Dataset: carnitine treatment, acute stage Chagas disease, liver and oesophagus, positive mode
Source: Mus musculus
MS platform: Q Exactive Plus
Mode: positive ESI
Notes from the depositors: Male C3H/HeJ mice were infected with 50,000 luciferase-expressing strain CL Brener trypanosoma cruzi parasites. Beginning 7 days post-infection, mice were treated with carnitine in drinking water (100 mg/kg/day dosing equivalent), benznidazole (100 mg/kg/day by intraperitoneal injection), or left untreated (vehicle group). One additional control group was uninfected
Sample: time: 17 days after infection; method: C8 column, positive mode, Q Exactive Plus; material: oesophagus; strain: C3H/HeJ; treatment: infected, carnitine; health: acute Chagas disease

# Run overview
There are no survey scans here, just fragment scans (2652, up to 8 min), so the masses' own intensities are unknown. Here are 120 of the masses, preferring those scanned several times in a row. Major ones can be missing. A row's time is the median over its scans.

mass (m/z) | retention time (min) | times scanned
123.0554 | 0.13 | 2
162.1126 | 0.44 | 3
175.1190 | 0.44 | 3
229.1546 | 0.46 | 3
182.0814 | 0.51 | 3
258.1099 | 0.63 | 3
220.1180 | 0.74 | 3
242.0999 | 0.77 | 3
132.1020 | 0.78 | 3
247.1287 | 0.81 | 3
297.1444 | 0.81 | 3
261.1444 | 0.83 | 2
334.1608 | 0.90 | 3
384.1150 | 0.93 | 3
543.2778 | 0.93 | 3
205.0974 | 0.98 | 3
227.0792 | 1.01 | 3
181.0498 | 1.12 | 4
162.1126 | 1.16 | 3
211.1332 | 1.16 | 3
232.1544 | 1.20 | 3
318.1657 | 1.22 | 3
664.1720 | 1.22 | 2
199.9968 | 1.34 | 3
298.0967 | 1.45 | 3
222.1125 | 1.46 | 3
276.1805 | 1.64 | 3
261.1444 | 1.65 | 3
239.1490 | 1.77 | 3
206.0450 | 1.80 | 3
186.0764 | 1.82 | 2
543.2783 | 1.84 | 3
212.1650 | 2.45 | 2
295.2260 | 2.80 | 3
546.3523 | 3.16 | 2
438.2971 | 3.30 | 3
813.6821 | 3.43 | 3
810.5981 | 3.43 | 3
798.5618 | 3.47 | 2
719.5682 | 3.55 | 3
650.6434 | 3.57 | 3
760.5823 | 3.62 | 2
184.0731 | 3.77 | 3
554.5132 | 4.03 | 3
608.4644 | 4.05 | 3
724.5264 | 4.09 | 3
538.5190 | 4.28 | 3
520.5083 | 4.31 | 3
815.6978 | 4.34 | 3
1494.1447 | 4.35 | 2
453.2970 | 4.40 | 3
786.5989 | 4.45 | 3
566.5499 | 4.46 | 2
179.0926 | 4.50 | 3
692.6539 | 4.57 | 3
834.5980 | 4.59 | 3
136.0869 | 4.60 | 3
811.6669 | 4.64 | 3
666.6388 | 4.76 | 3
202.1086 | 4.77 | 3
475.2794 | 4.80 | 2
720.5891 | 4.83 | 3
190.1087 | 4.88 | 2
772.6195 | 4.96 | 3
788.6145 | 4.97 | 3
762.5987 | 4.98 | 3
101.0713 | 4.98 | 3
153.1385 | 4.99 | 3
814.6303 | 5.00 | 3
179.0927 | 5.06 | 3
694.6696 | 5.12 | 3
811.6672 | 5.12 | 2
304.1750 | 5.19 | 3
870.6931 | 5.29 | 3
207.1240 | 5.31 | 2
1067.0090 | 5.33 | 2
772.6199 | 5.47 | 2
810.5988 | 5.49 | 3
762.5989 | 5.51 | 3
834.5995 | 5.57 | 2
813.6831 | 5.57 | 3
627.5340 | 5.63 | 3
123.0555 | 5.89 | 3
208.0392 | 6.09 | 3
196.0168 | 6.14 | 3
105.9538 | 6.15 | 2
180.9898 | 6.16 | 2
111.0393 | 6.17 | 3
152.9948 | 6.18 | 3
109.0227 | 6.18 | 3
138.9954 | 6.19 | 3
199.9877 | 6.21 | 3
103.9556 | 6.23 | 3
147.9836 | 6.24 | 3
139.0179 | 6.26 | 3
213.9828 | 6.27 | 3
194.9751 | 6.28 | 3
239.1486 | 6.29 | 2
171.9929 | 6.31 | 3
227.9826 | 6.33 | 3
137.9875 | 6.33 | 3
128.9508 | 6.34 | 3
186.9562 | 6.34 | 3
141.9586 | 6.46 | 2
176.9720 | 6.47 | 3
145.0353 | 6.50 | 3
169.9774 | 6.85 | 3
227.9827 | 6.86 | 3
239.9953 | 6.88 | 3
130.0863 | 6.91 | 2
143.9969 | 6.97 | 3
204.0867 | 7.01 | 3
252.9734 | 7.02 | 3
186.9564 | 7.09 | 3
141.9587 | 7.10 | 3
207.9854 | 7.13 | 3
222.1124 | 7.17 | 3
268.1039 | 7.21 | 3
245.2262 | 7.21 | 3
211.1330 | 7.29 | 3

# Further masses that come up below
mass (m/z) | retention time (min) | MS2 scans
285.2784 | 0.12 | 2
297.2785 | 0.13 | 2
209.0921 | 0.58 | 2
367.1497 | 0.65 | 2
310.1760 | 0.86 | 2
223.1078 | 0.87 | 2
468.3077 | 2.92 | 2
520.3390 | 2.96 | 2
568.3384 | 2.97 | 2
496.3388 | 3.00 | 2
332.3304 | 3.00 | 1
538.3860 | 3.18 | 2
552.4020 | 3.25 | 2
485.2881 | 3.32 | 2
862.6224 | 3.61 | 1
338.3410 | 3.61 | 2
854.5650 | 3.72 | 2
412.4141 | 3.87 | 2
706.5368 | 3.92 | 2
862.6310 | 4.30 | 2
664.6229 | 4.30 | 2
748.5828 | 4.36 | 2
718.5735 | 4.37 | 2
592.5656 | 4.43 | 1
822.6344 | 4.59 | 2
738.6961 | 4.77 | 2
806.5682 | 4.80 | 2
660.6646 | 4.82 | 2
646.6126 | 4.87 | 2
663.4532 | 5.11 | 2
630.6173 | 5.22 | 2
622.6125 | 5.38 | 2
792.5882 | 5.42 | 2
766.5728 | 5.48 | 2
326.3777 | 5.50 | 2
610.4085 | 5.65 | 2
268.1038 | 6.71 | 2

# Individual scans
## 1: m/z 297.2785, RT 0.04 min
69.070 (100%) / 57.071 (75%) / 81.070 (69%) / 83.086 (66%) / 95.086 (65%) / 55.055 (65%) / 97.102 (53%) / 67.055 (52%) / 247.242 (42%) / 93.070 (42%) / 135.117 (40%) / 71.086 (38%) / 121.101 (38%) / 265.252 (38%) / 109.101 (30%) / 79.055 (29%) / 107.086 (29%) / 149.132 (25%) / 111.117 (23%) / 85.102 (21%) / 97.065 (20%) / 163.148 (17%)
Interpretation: A weak lead: FA 18:1 methyl ester, C19H36O2, [M+H]+. Confidence 0.64.
Peak assignments: m/z 55.055 C4H7+ | m/z 57.071 C4H9+ | m/z 67.055 C5H7+ | m/z 69.070 C5H9+ | m/z 71.086 C5H11+ | m/z 79.055 C6H7+ | m/z 81.070 C6H9+ | m/z 83.086 C6H11+ | m/z 85.102 C6H13+ | m/z 93.070 C7H9+ | m/z 95.086 C7H11+ | m/z 97.065 C6H9O+ | m/z 97.102 C7H13+ | m/z 107.086 C8H11+ | m/z 109.101 C8H13+ | m/z 111.117 C8H15+ | m/z 121.101 C9H13+ | m/z 135.117 C10H15+ | m/z 149.132 C11H17+ | m/z 163.148 C12H19+ | m/z 247.242 C18H31+ | m/z 265.252 C18H33O+

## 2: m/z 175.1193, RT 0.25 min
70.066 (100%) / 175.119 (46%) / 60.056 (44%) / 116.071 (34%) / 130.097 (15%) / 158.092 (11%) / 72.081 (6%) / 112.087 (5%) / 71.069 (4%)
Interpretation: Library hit: Arginine; C6H14N4O2; [M+H]+; C(CCC(N)C(=O)O)NC(=N)N. (Organic acids and derivatives / Carboxylic acids and derivatives).
Peak assignments: m/z 70.066 C4H8N+ | m/z 72.081 C4H10N+ | m/z 112.087 C5H10N3+ | m/z 116.071 C5H10NO2+ | m/z 130.097 C5H12N3O+ | m/z 158.092 C6H12N3O2+ | m/z 175.119 C6H15N4O2+ precursor

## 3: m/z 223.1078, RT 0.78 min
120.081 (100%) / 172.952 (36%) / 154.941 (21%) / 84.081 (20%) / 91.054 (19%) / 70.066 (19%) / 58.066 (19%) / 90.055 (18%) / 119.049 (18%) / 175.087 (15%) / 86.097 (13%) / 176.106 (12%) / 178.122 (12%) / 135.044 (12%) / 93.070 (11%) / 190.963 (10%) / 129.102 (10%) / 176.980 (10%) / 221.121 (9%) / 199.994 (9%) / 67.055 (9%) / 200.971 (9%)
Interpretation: Likely Glycyl-phenylalanine, NCC(=O)NC(Cc1ccccc1)C(=O)O or a close isomer (C11H14N2O3, [M+H]+). Confidence 0.78. Class: Carboxylic acids and derivatives. This scan alone may not settle the call.
Peak assignments: m/z 58.066 C3H8N+ | m/z 67.055 C5H7+ | m/z 70.066 C4H8N+ | m/z 84.081 C5H10N+ | m/z 86.097 C5H12N+ | m/z 90.055 C3H8NO2+ | m/z 91.054 C7H7+ | m/z 93.070 C7H9+ | m/z 119.049 C8H7O+ | m/z 120.081 C8H10N+ | m/z 135.044 C8H7O2+ | m/z 175.087 C10H11N2O+

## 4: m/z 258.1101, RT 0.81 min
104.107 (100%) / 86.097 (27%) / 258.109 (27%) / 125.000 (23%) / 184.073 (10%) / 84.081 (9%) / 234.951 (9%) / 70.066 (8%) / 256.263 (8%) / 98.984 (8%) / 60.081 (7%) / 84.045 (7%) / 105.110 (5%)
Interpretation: [M+H]+ of C8H20NO6P. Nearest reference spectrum Glycero-3-phosphocholine, C(O)C(O)COP(=O)([O-])OCC[N+](C)(C)C; the fit is partial, so an isomer is as likely. Compound class: Lipids and lipid-like molecules > Glycerophospholipids.
Peak assignments: m/z 60.081 C3H10N+ | m/z 86.097 C5H12N+ | m/z 98.984 H4O4P+ | m/z 104.107 C5H14NO+ | m/z 125.000 C2H6O4P+ | m/z 184.073 C5H15NO4P+ | m/z 258.109 C8H21NO6P+ precursor

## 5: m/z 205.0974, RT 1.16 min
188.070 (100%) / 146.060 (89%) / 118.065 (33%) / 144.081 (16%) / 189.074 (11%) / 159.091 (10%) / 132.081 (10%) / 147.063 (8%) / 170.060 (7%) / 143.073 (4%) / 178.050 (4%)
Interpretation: C11H12N2O2, seen as [M+H]+. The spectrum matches Tryptophan, O=C(O)C(N)Cc1c[nH]c2ccccc12 (MSI level 2). The spectrum does not separate it from O=C(O)CNCc1c[nH]c2ccccc12. Class: Organoheterocyclic compounds / Indoles and derivatives.
Peak assignments: m/z 118.065 C8H8N+ | m/z 132.081 C9H10N+ | m/z 144.081 C10H10N+ | m/z 146.060 C9H8NO+ | m/z 159.091 C10H11N2+ | m/z 170.060 C11H8NO+ | m/z 188.070 C11H10NO2+

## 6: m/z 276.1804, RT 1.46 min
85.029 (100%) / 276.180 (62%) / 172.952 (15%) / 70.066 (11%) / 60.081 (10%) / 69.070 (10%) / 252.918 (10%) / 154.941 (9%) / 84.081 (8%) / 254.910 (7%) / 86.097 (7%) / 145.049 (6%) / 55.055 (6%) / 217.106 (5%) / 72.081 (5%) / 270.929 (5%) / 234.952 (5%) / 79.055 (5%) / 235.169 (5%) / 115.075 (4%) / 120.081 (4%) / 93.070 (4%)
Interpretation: acylcarnitine; CAR 6:0;O; C13H25NO5; [M+H]+. Only the carbons, unsaturation and extra oxygens of the chain are known.
Peak assignments: m/z 55.055 C4H7+ | m/z 60.081 C3H10N+ | m/z 69.070 C5H9+ | m/z 70.066 C4H8N+ | m/z 72.081 C4H10N+ | m/z 79.055 C6H7+ | m/z 84.081 C5H10N+ | m/z 85.029 C4H5O2+ | m/z 86.097 C5H12N+ | m/z 93.070 C7H9+ | m/z 115.075 C6H11O2+ | m/z 120.081 C8H10N+ | m/z 145.049 C6H9O4+ | m/z 276.180 C13H26NO5+ precursor

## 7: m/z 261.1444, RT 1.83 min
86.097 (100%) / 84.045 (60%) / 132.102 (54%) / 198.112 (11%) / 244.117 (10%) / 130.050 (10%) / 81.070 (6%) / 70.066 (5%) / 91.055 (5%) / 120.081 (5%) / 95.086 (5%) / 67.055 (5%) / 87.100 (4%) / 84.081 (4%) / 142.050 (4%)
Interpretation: C11H20N2O5, [M+H]+: gamma-Glutamylleucine or an isomer (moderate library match). CC(C)CC(NC(=O)CCC(N)C(=O)O)C(=O)O. Belongs to Organic acids and derivatives / Carboxylic acids and derivatives.
Peak assignments: m/z 84.045 C4H6NO+ | m/z 86.097 C5H12N+ | m/z 130.050 C5H8NO3+ | m/z 132.102 C6H14NO2+ | m/z 142.050 C6H8NO3+ | m/z 198.112 C10H16NO3+ | m/z 244.117 C11H18NO5+

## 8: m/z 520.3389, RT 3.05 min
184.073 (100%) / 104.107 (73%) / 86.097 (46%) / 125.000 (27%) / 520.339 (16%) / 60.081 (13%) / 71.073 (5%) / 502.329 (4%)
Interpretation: Level 3: LPC 18:2 | C26H50NO7P | [M+H]+. The chain is known only by its carbons and double bonds.
Peak assignments: m/z 60.081 C3H10N+ | m/z 86.097 C5H12N+ | m/z 104.107 C5H14NO+ | m/z 125.000 C2H6O4P+ | m/z 184.073 C5H15NO4P+ | m/z 502.329 C26H49NO6P+ | m/z 520.339 C26H51NO7P+ precursor

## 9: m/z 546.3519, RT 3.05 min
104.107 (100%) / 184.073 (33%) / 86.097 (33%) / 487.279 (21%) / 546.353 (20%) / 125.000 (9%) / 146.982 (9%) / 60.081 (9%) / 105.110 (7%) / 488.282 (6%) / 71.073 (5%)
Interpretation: C26H54NO7P, [M+Na]+: LPC 18:0 or an isomer (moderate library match). Belongs to lysophosphatidylcholine.
Peak assignments: m/z 60.081 C3H10N+ | m/z 86.097 C5H12N+ | m/z 104.107 C5H14NO+ | m/z 146.982 C2H5NaO4P+ | m/z 487.279 C23H45NaO7P+ | m/z 546.353 C26H54NNaO7P+ precursor

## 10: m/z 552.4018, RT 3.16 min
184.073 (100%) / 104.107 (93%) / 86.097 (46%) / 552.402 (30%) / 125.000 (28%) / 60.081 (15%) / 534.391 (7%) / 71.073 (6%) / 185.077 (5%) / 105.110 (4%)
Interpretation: LPC 20:0, C28H58NO7P, [M+H]+; lysophosphatidylcholine by its class-specific fragments. Branching and the place of the chain on the backbone are not determined.
Peak assignments: m/z 60.081 C3H10N+ | m/z 86.097 C5H12N+ | m/z 104.107 C5H14NO+ | m/z 125.000 C2H6O4P+ | m/z 184.073 C5H15NO4P+ | m/z 534.391 C28H57NO6P+ | m/z 552.402 C28H59NO7P+ precursor

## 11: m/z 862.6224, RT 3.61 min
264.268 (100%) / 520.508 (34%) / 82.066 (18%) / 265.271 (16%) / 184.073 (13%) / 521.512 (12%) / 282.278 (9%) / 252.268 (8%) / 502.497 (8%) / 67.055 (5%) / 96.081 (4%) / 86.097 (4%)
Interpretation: Level 3: C46H87NO13 | [M+H]+ | Hex2Cer 18:1;O2/16:0 or isomer. (dihexosylceramide).
Peak assignments: m/z 82.066 C5H8N+ | m/z 252.268 C17H34N+ | m/z 264.268 C18H34N+ | m/z 282.278 C18H36NO+ | m/z 502.497 C34H64NO+ | m/z 520.508 C34H66NO2+

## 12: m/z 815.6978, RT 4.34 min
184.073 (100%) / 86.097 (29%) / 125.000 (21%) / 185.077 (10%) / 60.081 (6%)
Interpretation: SM 42:1;O2, C47H95N2O6P, [M+H]+; sphingomyelin by its class-specific fragments.
Peak assignments: m/z 60.081 C3H10N+ | m/z 86.097 C5H12N+ | m/z 125.000 C2H6O4P+ | m/z 184.073 C5H15NO4P+

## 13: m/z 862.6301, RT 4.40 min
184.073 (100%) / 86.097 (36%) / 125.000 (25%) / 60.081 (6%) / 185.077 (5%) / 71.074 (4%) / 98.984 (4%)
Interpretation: Fragments are those of a phosphatidylcholine. Mass fits PC 42:6, C50H88NO8P, as [M+H]+.
Peak assignments: m/z 60.081 C3H10N+ | m/z 86.097 C5H12N+ | m/z 98.984 H4O4P+ | m/z 125.000 C2H6O4P+ | m/z 184.073 C5H15NO4P+

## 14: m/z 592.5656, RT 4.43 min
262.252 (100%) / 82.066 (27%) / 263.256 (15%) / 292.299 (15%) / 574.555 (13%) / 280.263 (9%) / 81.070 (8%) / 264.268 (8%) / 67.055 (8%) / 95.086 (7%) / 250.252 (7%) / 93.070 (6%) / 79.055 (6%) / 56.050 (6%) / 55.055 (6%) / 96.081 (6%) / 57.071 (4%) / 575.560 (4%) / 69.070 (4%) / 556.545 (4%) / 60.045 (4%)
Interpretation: A weak lead: Cer 38:2;O2, C38H73NO3, [M+H]+. Confidence 0.64.
Peak assignments: m/z 55.055 C4H7+ | m/z 56.050 C3H6N+ | m/z 57.071 C4H9+ | m/z 60.045 C2H6NO+ | m/z 67.055 C5H7+ | m/z 69.070 C5H9+ | m/z 79.055 C6H7+ | m/z 81.070 C6H9+ | m/z 82.066 C5H8N+ | m/z 93.070 C7H9+ | m/z 95.086 C7H11+ | m/z 96.081 C6H10N+ | m/z 250.252 C17H32N+ | m/z 262.252 C18H32N+ | m/z 264.268 C18H34N+ | m/z 280.263 C18H34NO+ | m/z 292.299 C20H38N+ | m/z 556.545 C38H70NO+ | m/z 574.555 C38H72NO2+

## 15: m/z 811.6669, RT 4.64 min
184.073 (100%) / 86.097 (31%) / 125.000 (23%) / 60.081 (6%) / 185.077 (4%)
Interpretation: sphingomyelin; SM 42:3;O2; C47H91N2O6P; [M+H]+.
Peak assignments: m/z 60.081 C3H10N+ | m/z 86.097 C5H12N+ | m/z 125.000 C2H6O4P+ | m/z 184.073 C5H15NO4P+

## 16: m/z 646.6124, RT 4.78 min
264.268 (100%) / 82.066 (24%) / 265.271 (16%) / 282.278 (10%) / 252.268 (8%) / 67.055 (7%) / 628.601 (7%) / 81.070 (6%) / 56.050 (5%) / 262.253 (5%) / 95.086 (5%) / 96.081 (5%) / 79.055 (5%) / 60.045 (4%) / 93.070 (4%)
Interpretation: Cer 18:1;O2/24:2, C42H79NO3, [M+H]+; ceramide by its class-specific fragments.
Peak assignments: m/z 56.050 C3H6N+ | m/z 60.045 C2H6NO+ | m/z 67.055 C5H7+ | m/z 79.055 C6H7+ | m/z 81.070 C6H9+ | m/z 82.066 C5H8N+ | m/z 93.070 C7H9+ | m/z 95.086 C7H11+ | m/z 96.081 C6H10N+ | m/z 252.268 C17H34N+ | m/z 262.253 C18H32N+ | m/z 264.268 C18H34N+ | m/z 282.278 C18H36NO+ | m/z 628.601 C42H78NO2+

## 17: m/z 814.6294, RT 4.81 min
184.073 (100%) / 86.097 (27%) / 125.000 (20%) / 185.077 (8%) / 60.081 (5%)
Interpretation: Fragments are those of a phosphatidylcholine. Mass fits PC 38:2, C46H88NO8P, as [M+H]+.
Peak assignments: m/z 60.081 C3H10N+ | m/z 86.097 C5H12N+ | m/z 125.000 C2H6O4P+ | m/z 184.073 C5H15NO4P+

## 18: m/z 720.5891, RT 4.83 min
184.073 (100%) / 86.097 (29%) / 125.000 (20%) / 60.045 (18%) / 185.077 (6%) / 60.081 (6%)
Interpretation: ether phosphatidylcholine; PC O-32:0; C40H82NO7P; [M+H]+.
Peak assignments: m/z 60.045 C2H6NO+ | m/z 60.081 C3H10N+ | m/z 86.097 C5H12N+ | m/z 125.000 C2H6O4P+ | m/z 184.073 C5H15NO4P+

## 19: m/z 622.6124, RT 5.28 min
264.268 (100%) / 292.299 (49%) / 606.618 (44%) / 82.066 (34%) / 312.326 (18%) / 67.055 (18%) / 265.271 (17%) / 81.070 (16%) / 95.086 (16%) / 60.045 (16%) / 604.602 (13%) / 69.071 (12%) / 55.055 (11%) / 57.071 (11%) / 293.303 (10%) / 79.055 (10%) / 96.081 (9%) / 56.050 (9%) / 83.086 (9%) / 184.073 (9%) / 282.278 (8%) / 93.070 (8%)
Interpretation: Cer 40:1;O2, C40H79NO3, [M+H]+; ceramide by its class-specific fragments.
Peak assignments: m/z 55.055 C4H7+ | m/z 56.050 C3H6N+ | m/z 57.071 C4H9+ | m/z 60.045 C2H6NO+ | m/z 67.055 C5H7+ | m/z 69.071 C5H9+ | m/z 79.055 C6H7+ | m/z 81.070 C6H9+ | m/z 82.066 C5H8N+ | m/z 83.086 C6H11+ | m/z 93.070 C7H9+ | m/z 95.086 C7H11+ | m/z 96.081 C6H10N+ | m/z 264.268 C18H34N+ | m/z 292.299 C20H38N+ | m/z 312.326 C20H42NO+ | m/z 604.602 C40H78NO2+

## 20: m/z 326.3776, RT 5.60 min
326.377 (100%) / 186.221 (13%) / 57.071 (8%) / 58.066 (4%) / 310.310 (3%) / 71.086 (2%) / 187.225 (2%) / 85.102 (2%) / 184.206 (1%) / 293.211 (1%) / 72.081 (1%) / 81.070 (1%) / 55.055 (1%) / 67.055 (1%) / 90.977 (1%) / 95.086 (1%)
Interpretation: Likely Didecyl-dimethylammonium, CCCCCCCCCC[N+](C)(C)CCCCCCCCCC or a close isomer (C22H48N, [M]+). Confidence 0.89. Class: Organonitrogen compounds.
Peak assignments: m/z 55.055 C4H7+ | m/z 57.071 C4H9+ | m/z 58.066 C3H8N+ | m/z 71.086 C5H11+ | m/z 72.081 C4H10N+ | m/z 85.102 C6H13+ | m/z 184.206 C12H26N+ | m/z 186.221 C12H28N+ | m/z 326.377 C22H48N+ precursor

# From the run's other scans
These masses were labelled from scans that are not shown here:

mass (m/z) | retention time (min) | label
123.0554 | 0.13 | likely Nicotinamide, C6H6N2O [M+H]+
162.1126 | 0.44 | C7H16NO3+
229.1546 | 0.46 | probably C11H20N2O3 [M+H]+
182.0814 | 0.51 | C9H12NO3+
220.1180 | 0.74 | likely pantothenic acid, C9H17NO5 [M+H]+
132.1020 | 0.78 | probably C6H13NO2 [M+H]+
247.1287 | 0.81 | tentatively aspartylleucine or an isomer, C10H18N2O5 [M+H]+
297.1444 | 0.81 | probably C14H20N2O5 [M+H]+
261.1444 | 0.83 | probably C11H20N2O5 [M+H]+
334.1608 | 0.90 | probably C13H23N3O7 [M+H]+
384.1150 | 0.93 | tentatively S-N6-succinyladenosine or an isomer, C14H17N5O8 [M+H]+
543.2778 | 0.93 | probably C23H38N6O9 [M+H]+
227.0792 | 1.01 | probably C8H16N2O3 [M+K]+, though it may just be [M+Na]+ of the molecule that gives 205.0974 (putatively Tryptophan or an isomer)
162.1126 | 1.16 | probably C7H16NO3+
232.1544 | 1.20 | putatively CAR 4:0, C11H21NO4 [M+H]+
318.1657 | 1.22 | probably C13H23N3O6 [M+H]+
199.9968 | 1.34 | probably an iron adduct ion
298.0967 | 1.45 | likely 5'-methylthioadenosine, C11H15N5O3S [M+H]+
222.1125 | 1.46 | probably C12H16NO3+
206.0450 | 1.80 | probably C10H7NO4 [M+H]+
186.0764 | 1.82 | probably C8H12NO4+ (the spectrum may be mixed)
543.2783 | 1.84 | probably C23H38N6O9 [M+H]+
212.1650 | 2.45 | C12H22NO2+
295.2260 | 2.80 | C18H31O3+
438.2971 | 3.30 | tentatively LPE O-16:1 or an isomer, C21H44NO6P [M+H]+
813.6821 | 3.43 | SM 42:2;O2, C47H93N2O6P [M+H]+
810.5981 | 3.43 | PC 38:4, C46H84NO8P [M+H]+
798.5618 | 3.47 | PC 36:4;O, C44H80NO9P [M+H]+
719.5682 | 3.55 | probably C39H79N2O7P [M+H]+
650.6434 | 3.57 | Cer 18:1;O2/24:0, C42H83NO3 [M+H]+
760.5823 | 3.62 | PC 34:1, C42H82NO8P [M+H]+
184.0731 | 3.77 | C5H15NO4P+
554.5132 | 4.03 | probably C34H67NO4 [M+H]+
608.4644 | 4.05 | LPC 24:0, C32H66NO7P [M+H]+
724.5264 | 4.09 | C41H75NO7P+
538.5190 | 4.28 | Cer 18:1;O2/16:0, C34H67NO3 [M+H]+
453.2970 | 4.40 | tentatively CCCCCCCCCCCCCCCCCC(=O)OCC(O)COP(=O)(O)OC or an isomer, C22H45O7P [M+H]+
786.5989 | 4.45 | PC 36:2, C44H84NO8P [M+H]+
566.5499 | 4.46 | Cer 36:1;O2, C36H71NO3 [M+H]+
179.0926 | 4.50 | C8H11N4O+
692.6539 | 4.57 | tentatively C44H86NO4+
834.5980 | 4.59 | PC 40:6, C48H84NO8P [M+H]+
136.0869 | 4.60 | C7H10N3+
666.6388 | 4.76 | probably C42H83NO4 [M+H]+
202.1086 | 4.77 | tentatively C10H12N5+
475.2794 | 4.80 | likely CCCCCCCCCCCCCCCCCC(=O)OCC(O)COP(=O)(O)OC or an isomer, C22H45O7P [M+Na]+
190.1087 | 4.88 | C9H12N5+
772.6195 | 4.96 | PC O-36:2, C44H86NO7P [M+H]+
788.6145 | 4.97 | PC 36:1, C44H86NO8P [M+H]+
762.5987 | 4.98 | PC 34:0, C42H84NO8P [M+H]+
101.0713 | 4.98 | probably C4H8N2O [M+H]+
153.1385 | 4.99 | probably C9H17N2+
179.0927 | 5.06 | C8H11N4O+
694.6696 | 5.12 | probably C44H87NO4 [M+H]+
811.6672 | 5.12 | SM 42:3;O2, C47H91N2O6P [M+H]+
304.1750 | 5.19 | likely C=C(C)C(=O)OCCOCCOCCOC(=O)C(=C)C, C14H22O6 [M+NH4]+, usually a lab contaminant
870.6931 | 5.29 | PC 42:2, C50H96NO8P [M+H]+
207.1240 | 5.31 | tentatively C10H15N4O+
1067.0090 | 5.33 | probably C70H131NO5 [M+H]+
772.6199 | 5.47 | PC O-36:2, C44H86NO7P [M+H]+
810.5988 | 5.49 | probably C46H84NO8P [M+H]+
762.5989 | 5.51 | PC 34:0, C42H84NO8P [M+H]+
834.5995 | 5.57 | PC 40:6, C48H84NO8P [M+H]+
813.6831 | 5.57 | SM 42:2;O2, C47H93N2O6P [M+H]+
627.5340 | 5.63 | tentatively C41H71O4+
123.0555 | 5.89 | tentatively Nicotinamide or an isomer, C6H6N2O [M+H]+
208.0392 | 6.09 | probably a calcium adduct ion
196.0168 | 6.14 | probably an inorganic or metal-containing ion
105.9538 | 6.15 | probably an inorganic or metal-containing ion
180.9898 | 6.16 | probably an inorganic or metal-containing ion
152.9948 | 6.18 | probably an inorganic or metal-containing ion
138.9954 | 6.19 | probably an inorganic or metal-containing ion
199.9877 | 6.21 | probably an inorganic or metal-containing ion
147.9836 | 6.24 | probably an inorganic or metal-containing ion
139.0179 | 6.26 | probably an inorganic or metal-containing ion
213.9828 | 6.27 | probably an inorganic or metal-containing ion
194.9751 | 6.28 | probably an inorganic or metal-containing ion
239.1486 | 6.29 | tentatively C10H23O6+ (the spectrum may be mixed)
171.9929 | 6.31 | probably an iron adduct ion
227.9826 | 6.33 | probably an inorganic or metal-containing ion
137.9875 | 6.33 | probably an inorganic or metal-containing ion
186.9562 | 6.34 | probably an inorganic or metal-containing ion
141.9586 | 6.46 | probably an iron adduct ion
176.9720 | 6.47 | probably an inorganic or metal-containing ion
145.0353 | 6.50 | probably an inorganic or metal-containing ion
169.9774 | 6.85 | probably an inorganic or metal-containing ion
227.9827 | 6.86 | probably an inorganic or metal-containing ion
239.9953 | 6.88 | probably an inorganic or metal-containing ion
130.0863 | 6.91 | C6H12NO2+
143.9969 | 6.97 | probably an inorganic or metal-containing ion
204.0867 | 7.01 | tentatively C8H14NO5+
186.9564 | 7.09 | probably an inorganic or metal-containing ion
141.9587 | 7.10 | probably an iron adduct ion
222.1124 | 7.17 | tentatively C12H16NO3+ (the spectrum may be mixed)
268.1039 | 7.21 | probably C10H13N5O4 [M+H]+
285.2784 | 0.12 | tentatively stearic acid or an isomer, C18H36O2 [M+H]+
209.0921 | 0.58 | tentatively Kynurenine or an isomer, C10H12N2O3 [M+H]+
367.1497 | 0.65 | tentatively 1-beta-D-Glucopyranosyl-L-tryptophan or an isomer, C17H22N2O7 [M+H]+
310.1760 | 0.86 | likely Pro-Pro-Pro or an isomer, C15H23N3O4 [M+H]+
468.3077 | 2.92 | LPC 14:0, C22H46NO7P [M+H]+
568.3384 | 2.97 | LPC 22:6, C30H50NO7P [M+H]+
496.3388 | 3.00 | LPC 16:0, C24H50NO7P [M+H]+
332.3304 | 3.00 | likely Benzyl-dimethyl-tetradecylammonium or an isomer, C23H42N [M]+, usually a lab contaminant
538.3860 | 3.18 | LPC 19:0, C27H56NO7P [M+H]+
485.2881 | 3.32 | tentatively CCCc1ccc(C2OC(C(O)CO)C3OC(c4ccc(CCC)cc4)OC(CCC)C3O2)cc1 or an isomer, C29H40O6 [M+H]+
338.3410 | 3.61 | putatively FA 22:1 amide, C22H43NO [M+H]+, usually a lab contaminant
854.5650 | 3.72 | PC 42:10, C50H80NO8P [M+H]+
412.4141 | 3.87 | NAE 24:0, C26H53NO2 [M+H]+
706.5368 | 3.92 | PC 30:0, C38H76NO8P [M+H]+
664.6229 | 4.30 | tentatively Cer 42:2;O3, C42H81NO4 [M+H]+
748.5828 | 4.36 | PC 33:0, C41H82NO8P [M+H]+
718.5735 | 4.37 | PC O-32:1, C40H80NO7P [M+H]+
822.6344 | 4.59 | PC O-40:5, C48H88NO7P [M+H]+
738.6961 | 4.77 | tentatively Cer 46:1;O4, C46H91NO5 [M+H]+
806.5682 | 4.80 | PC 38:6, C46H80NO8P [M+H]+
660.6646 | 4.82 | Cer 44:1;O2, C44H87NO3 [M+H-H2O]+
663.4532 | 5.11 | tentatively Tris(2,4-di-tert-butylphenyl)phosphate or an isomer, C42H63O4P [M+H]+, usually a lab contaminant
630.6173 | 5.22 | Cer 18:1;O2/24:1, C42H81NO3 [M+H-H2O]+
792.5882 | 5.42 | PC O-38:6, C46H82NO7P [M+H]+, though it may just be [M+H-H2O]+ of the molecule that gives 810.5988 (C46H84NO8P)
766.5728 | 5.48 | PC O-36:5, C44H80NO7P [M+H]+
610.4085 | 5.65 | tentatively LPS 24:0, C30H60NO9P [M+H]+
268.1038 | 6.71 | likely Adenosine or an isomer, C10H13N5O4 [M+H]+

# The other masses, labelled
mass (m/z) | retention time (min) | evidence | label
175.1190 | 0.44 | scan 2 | putatively Arginine, C6H14N4O2 [M+H]+
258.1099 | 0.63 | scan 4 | tentatively Glycero-3-phosphocholine or an isomer, C8H20NO6P [M+H]+
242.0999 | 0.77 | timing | probably [M+Na]+ of the molecule that gives 220.1180 (likely pantothenic acid)
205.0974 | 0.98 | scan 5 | putatively Tryptophan or an isomer, C11H12N2O2 [M+H]+
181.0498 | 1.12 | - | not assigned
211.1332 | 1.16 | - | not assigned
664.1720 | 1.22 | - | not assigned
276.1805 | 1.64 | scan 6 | CAR 6:0;O, C13H25NO5 [M+H]+
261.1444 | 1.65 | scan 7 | tentatively gamma-Glutamylleucine or an isomer, C11H20N2O5 [M+H]+
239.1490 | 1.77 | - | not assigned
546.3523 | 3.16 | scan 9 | tentatively LPC 18:0 or an isomer, C26H54NO7P [M+Na]+
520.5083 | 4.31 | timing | probably [M+H-H2O]+ of the molecule that gives 538.5190 (Cer 18:1;O2/16:0)
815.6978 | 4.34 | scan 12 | SM 42:1;O2, C47H95N2O6P [M+H]+
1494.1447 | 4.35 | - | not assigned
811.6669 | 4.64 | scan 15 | SM 42:3;O2, C47H91N2O6P [M+H]+
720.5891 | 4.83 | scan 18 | PC O-32:0, C40H82NO7P [M+H]+
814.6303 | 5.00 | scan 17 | PC 38:2, C46H88NO8P [M+H]+
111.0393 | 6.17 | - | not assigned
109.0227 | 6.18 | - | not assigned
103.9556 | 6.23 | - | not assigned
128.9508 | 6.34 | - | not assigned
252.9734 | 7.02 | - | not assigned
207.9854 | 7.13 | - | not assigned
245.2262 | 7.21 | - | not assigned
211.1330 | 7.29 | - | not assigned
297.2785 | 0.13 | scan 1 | tentatively FA 18:1 methyl ester, C19H36O2 [M+H]+
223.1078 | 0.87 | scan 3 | likely Glycyl-phenylalanine or an isomer, C11H14N2O3 [M+H]+
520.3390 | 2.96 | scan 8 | LPC 18:2, C26H50NO7P [M+H]+
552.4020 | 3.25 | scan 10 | LPC 20:0, C28H58NO7P [M+H]+
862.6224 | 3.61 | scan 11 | tentatively Hex2Cer 18:1;O2/16:0 or an isomer, C46H87NO13 [M+H]+
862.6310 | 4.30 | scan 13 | PC 42:6, C50H88NO8P [M+H]+
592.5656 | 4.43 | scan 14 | tentatively Cer 38:2;O2, C38H73NO3 [M+H]+
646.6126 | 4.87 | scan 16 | Cer 18:1;O2/24:2, C42H79NO3 [M+H]+
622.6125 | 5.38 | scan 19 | Cer 40:1;O2, C40H79NO3 [M+H]+
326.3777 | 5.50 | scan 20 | likely Didecyl-dimethylammonium or an isomer, C22H48N [M]+, usually a lab contaminant

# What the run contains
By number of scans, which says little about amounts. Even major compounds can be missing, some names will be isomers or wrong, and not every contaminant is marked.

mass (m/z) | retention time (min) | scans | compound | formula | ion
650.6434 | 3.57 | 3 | Cer 18:1;O2/24:0 | C42H83NO3 | [M+H]+
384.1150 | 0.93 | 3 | tentatively S-N6-succinyladenosine or an isomer | C14H17N5O8 | [M+H]+
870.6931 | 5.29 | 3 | PC 42:2 | C50H96NO8P | [M+H]+
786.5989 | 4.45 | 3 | PC 36:2 | C44H84NO8P | [M+H]+
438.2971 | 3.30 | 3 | tentatively LPE O-16:1 or an isomer | C21H44NO6P | [M+H]+
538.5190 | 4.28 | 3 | Cer 18:1;O2/16:0 | C34H67NO3 | [M+H]+
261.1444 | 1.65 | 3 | tentatively gamma-Glutamylleucine or an isomer | C11H20N2O5 | [M+H]+
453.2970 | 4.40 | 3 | tentatively CCCCCCCCCCCCCCCCCC(=O)OCC(O)COP(=O)(O)OC or an isomer | C22H45O7P | [M+H]+
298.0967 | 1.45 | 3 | likely 5'-methylthioadenosine | C11H15N5O3S | [M+H]+
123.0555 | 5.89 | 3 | tentatively Nicotinamide or an isomer | C6H6N2O | [M+H]+
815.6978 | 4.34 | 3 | SM 42:1;O2 | C47H95N2O6P | [M+H]+
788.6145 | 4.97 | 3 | PC 36:1 | C44H86NO8P | [M+H]+
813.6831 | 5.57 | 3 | SM 42:2;O2 | C47H93N2O6P | [M+H]+
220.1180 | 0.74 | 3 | likely pantothenic acid | C9H17NO5 | [M+H]+
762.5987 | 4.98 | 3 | PC 34:0 | C42H84NO8P | [M+H]+
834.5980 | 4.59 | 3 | PC 40:6 | C48H84NO8P | [M+H]+
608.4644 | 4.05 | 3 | LPC 24:0 | C32H66NO7P | [M+H]+
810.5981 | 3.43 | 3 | PC 38:4 | C46H84NO8P | [M+H]+
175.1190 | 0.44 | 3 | putatively Arginine | C6H14N4O2 | [M+H]+
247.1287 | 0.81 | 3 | tentatively aspartylleucine or an isomer | C10H18N2O5 | [M+H]+
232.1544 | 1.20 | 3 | putatively CAR 4:0 | C11H21NO4 | [M+H]+
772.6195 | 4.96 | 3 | PC O-36:2 | C44H86NO7P | [M+H]+
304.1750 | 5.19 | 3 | likely C=C(C)C(=O)OCCOCCOCCOC(=O)C(=C)C, usually a lab contaminant | C14H22O6 | [M+NH4]+
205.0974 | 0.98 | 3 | putatively Tryptophan or an isomer | C11H12N2O2 | [M+H]+
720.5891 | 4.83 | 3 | PC O-32:0 | C40H82NO7P | [M+H]+
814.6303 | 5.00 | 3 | PC 38:2 | C46H88NO8P | [M+H]+
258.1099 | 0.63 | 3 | tentatively Glycero-3-phosphocholine or an isomer | C8H20NO6P | [M+H]+
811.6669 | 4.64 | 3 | SM 42:3;O2 | C47H91N2O6P | [M+H]+
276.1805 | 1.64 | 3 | CAR 6:0;O | C13H25NO5 | [M+H]+
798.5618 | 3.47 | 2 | PC 36:4;O | C44H80NO9P | [M+H]+
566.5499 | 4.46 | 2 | Cer 36:1;O2 | C36H71NO3 | [M+H]+
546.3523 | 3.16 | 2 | tentatively LPC 18:0 or an isomer | C26H54NO7P | [M+Na]+
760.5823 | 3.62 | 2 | PC 34:1 | C42H82NO8P | [M+H]+
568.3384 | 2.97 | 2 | LPC 22:6 | C30H50NO7P | [M+H]+
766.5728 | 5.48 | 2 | PC O-36:5 | C44H80NO7P | [M+H]+
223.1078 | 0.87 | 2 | likely Glycyl-phenylalanine or an isomer | C11H14N2O3 | [M+H]+
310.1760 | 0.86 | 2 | likely Pro-Pro-Pro or an isomer | C15H23N3O4 | [M+H]+
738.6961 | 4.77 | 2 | tentatively Cer 46:1;O4 | C46H91NO5 | [M+H]+
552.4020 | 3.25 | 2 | LPC 20:0 | C28H58NO7P | [M+H]+
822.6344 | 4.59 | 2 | PC O-40:5 | C48H88NO7P | [M+H]+
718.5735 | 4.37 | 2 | PC O-32:1 | C40H80NO7P | [M+H]+
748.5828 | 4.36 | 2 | PC 33:0 | C41H82NO8P | [M+H]+
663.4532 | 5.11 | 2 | tentatively Tris(2,4-di-tert-butylphenyl)phosphate or an isomer, usually a lab contaminant | C42H63O4P | [M+H]+
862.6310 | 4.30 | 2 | PC 42:6 | C50H88NO8P | [M+H]+
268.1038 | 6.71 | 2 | likely Adenosine or an isomer | C10H13N5O4 | [M+H]+
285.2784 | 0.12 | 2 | tentatively stearic acid or an isomer | C18H36O2 | [M+H]+
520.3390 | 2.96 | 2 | LPC 18:2 | C26H50NO7P | [M+H]+
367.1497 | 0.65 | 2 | tentatively 1-beta-D-Glucopyranosyl-L-tryptophan or an isomer | C17H22N2O7 | [M+H]+
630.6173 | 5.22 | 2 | Cer 18:1;O2/24:1 | C42H81NO3 | [M+H-H2O]+
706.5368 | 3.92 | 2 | PC 30:0 | C38H76NO8P | [M+H]+
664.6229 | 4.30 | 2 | tentatively Cer 42:2;O3 | C42H81NO4 | [M+H]+
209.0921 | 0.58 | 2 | tentatively Kynurenine or an isomer | C10H12N2O3 | [M+H]+
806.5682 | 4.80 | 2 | PC 38:6 | C46H80NO8P | [M+H]+
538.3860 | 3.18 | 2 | LPC 19:0 | C27H56NO7P | [M+H]+
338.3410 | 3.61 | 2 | putatively FA 22:1 amide, usually a lab contaminant | C22H43NO | [M+H]+
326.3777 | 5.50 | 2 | likely Didecyl-dimethylammonium or an isomer, usually a lab contaminant | C22H48N | [M]+
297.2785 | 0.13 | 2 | tentatively FA 18:1 methyl ester | C19H36O2 | [M+H]+
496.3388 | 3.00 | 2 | LPC 16:0 | C24H50NO7P | [M+H]+
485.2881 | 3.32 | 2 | tentatively CCCc1ccc(C2OC(C(O)CO)C3OC(c4ccc(CCC)cc4)OC(CCC)C3O2)cc1 or an isomer | C29H40O6 | [M+H]+
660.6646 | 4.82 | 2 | Cer 44:1;O2 | C44H87NO3 | [M+H-H2O]+
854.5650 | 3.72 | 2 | PC 42:10 | C50H80NO8P | [M+H]+
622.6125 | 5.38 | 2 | Cer 40:1;O2 | C40H79NO3 | [M+H]+
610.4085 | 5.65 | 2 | tentatively LPS 24:0 | C30H60NO9P | [M+H]+
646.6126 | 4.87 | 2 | Cer 18:1;O2/24:2 | C42H79NO3 | [M+H]+
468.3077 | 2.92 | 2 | LPC 14:0 | C22H46NO7P | [M+H]+
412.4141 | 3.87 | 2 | NAE 24:0 | C26H53NO2 | [M+H]+
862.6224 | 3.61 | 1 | tentatively Hex2Cer 18:1;O2/16:0 or an isomer | C46H87NO13 | [M+H]+
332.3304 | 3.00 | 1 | likely Benzyl-dimethyl-tetradecylammonium or an isomer, usually a lab contaminant | C23H42N | [M]+
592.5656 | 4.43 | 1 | tentatively Cer 38:2;O2 | C38H73NO3 | [M+H]+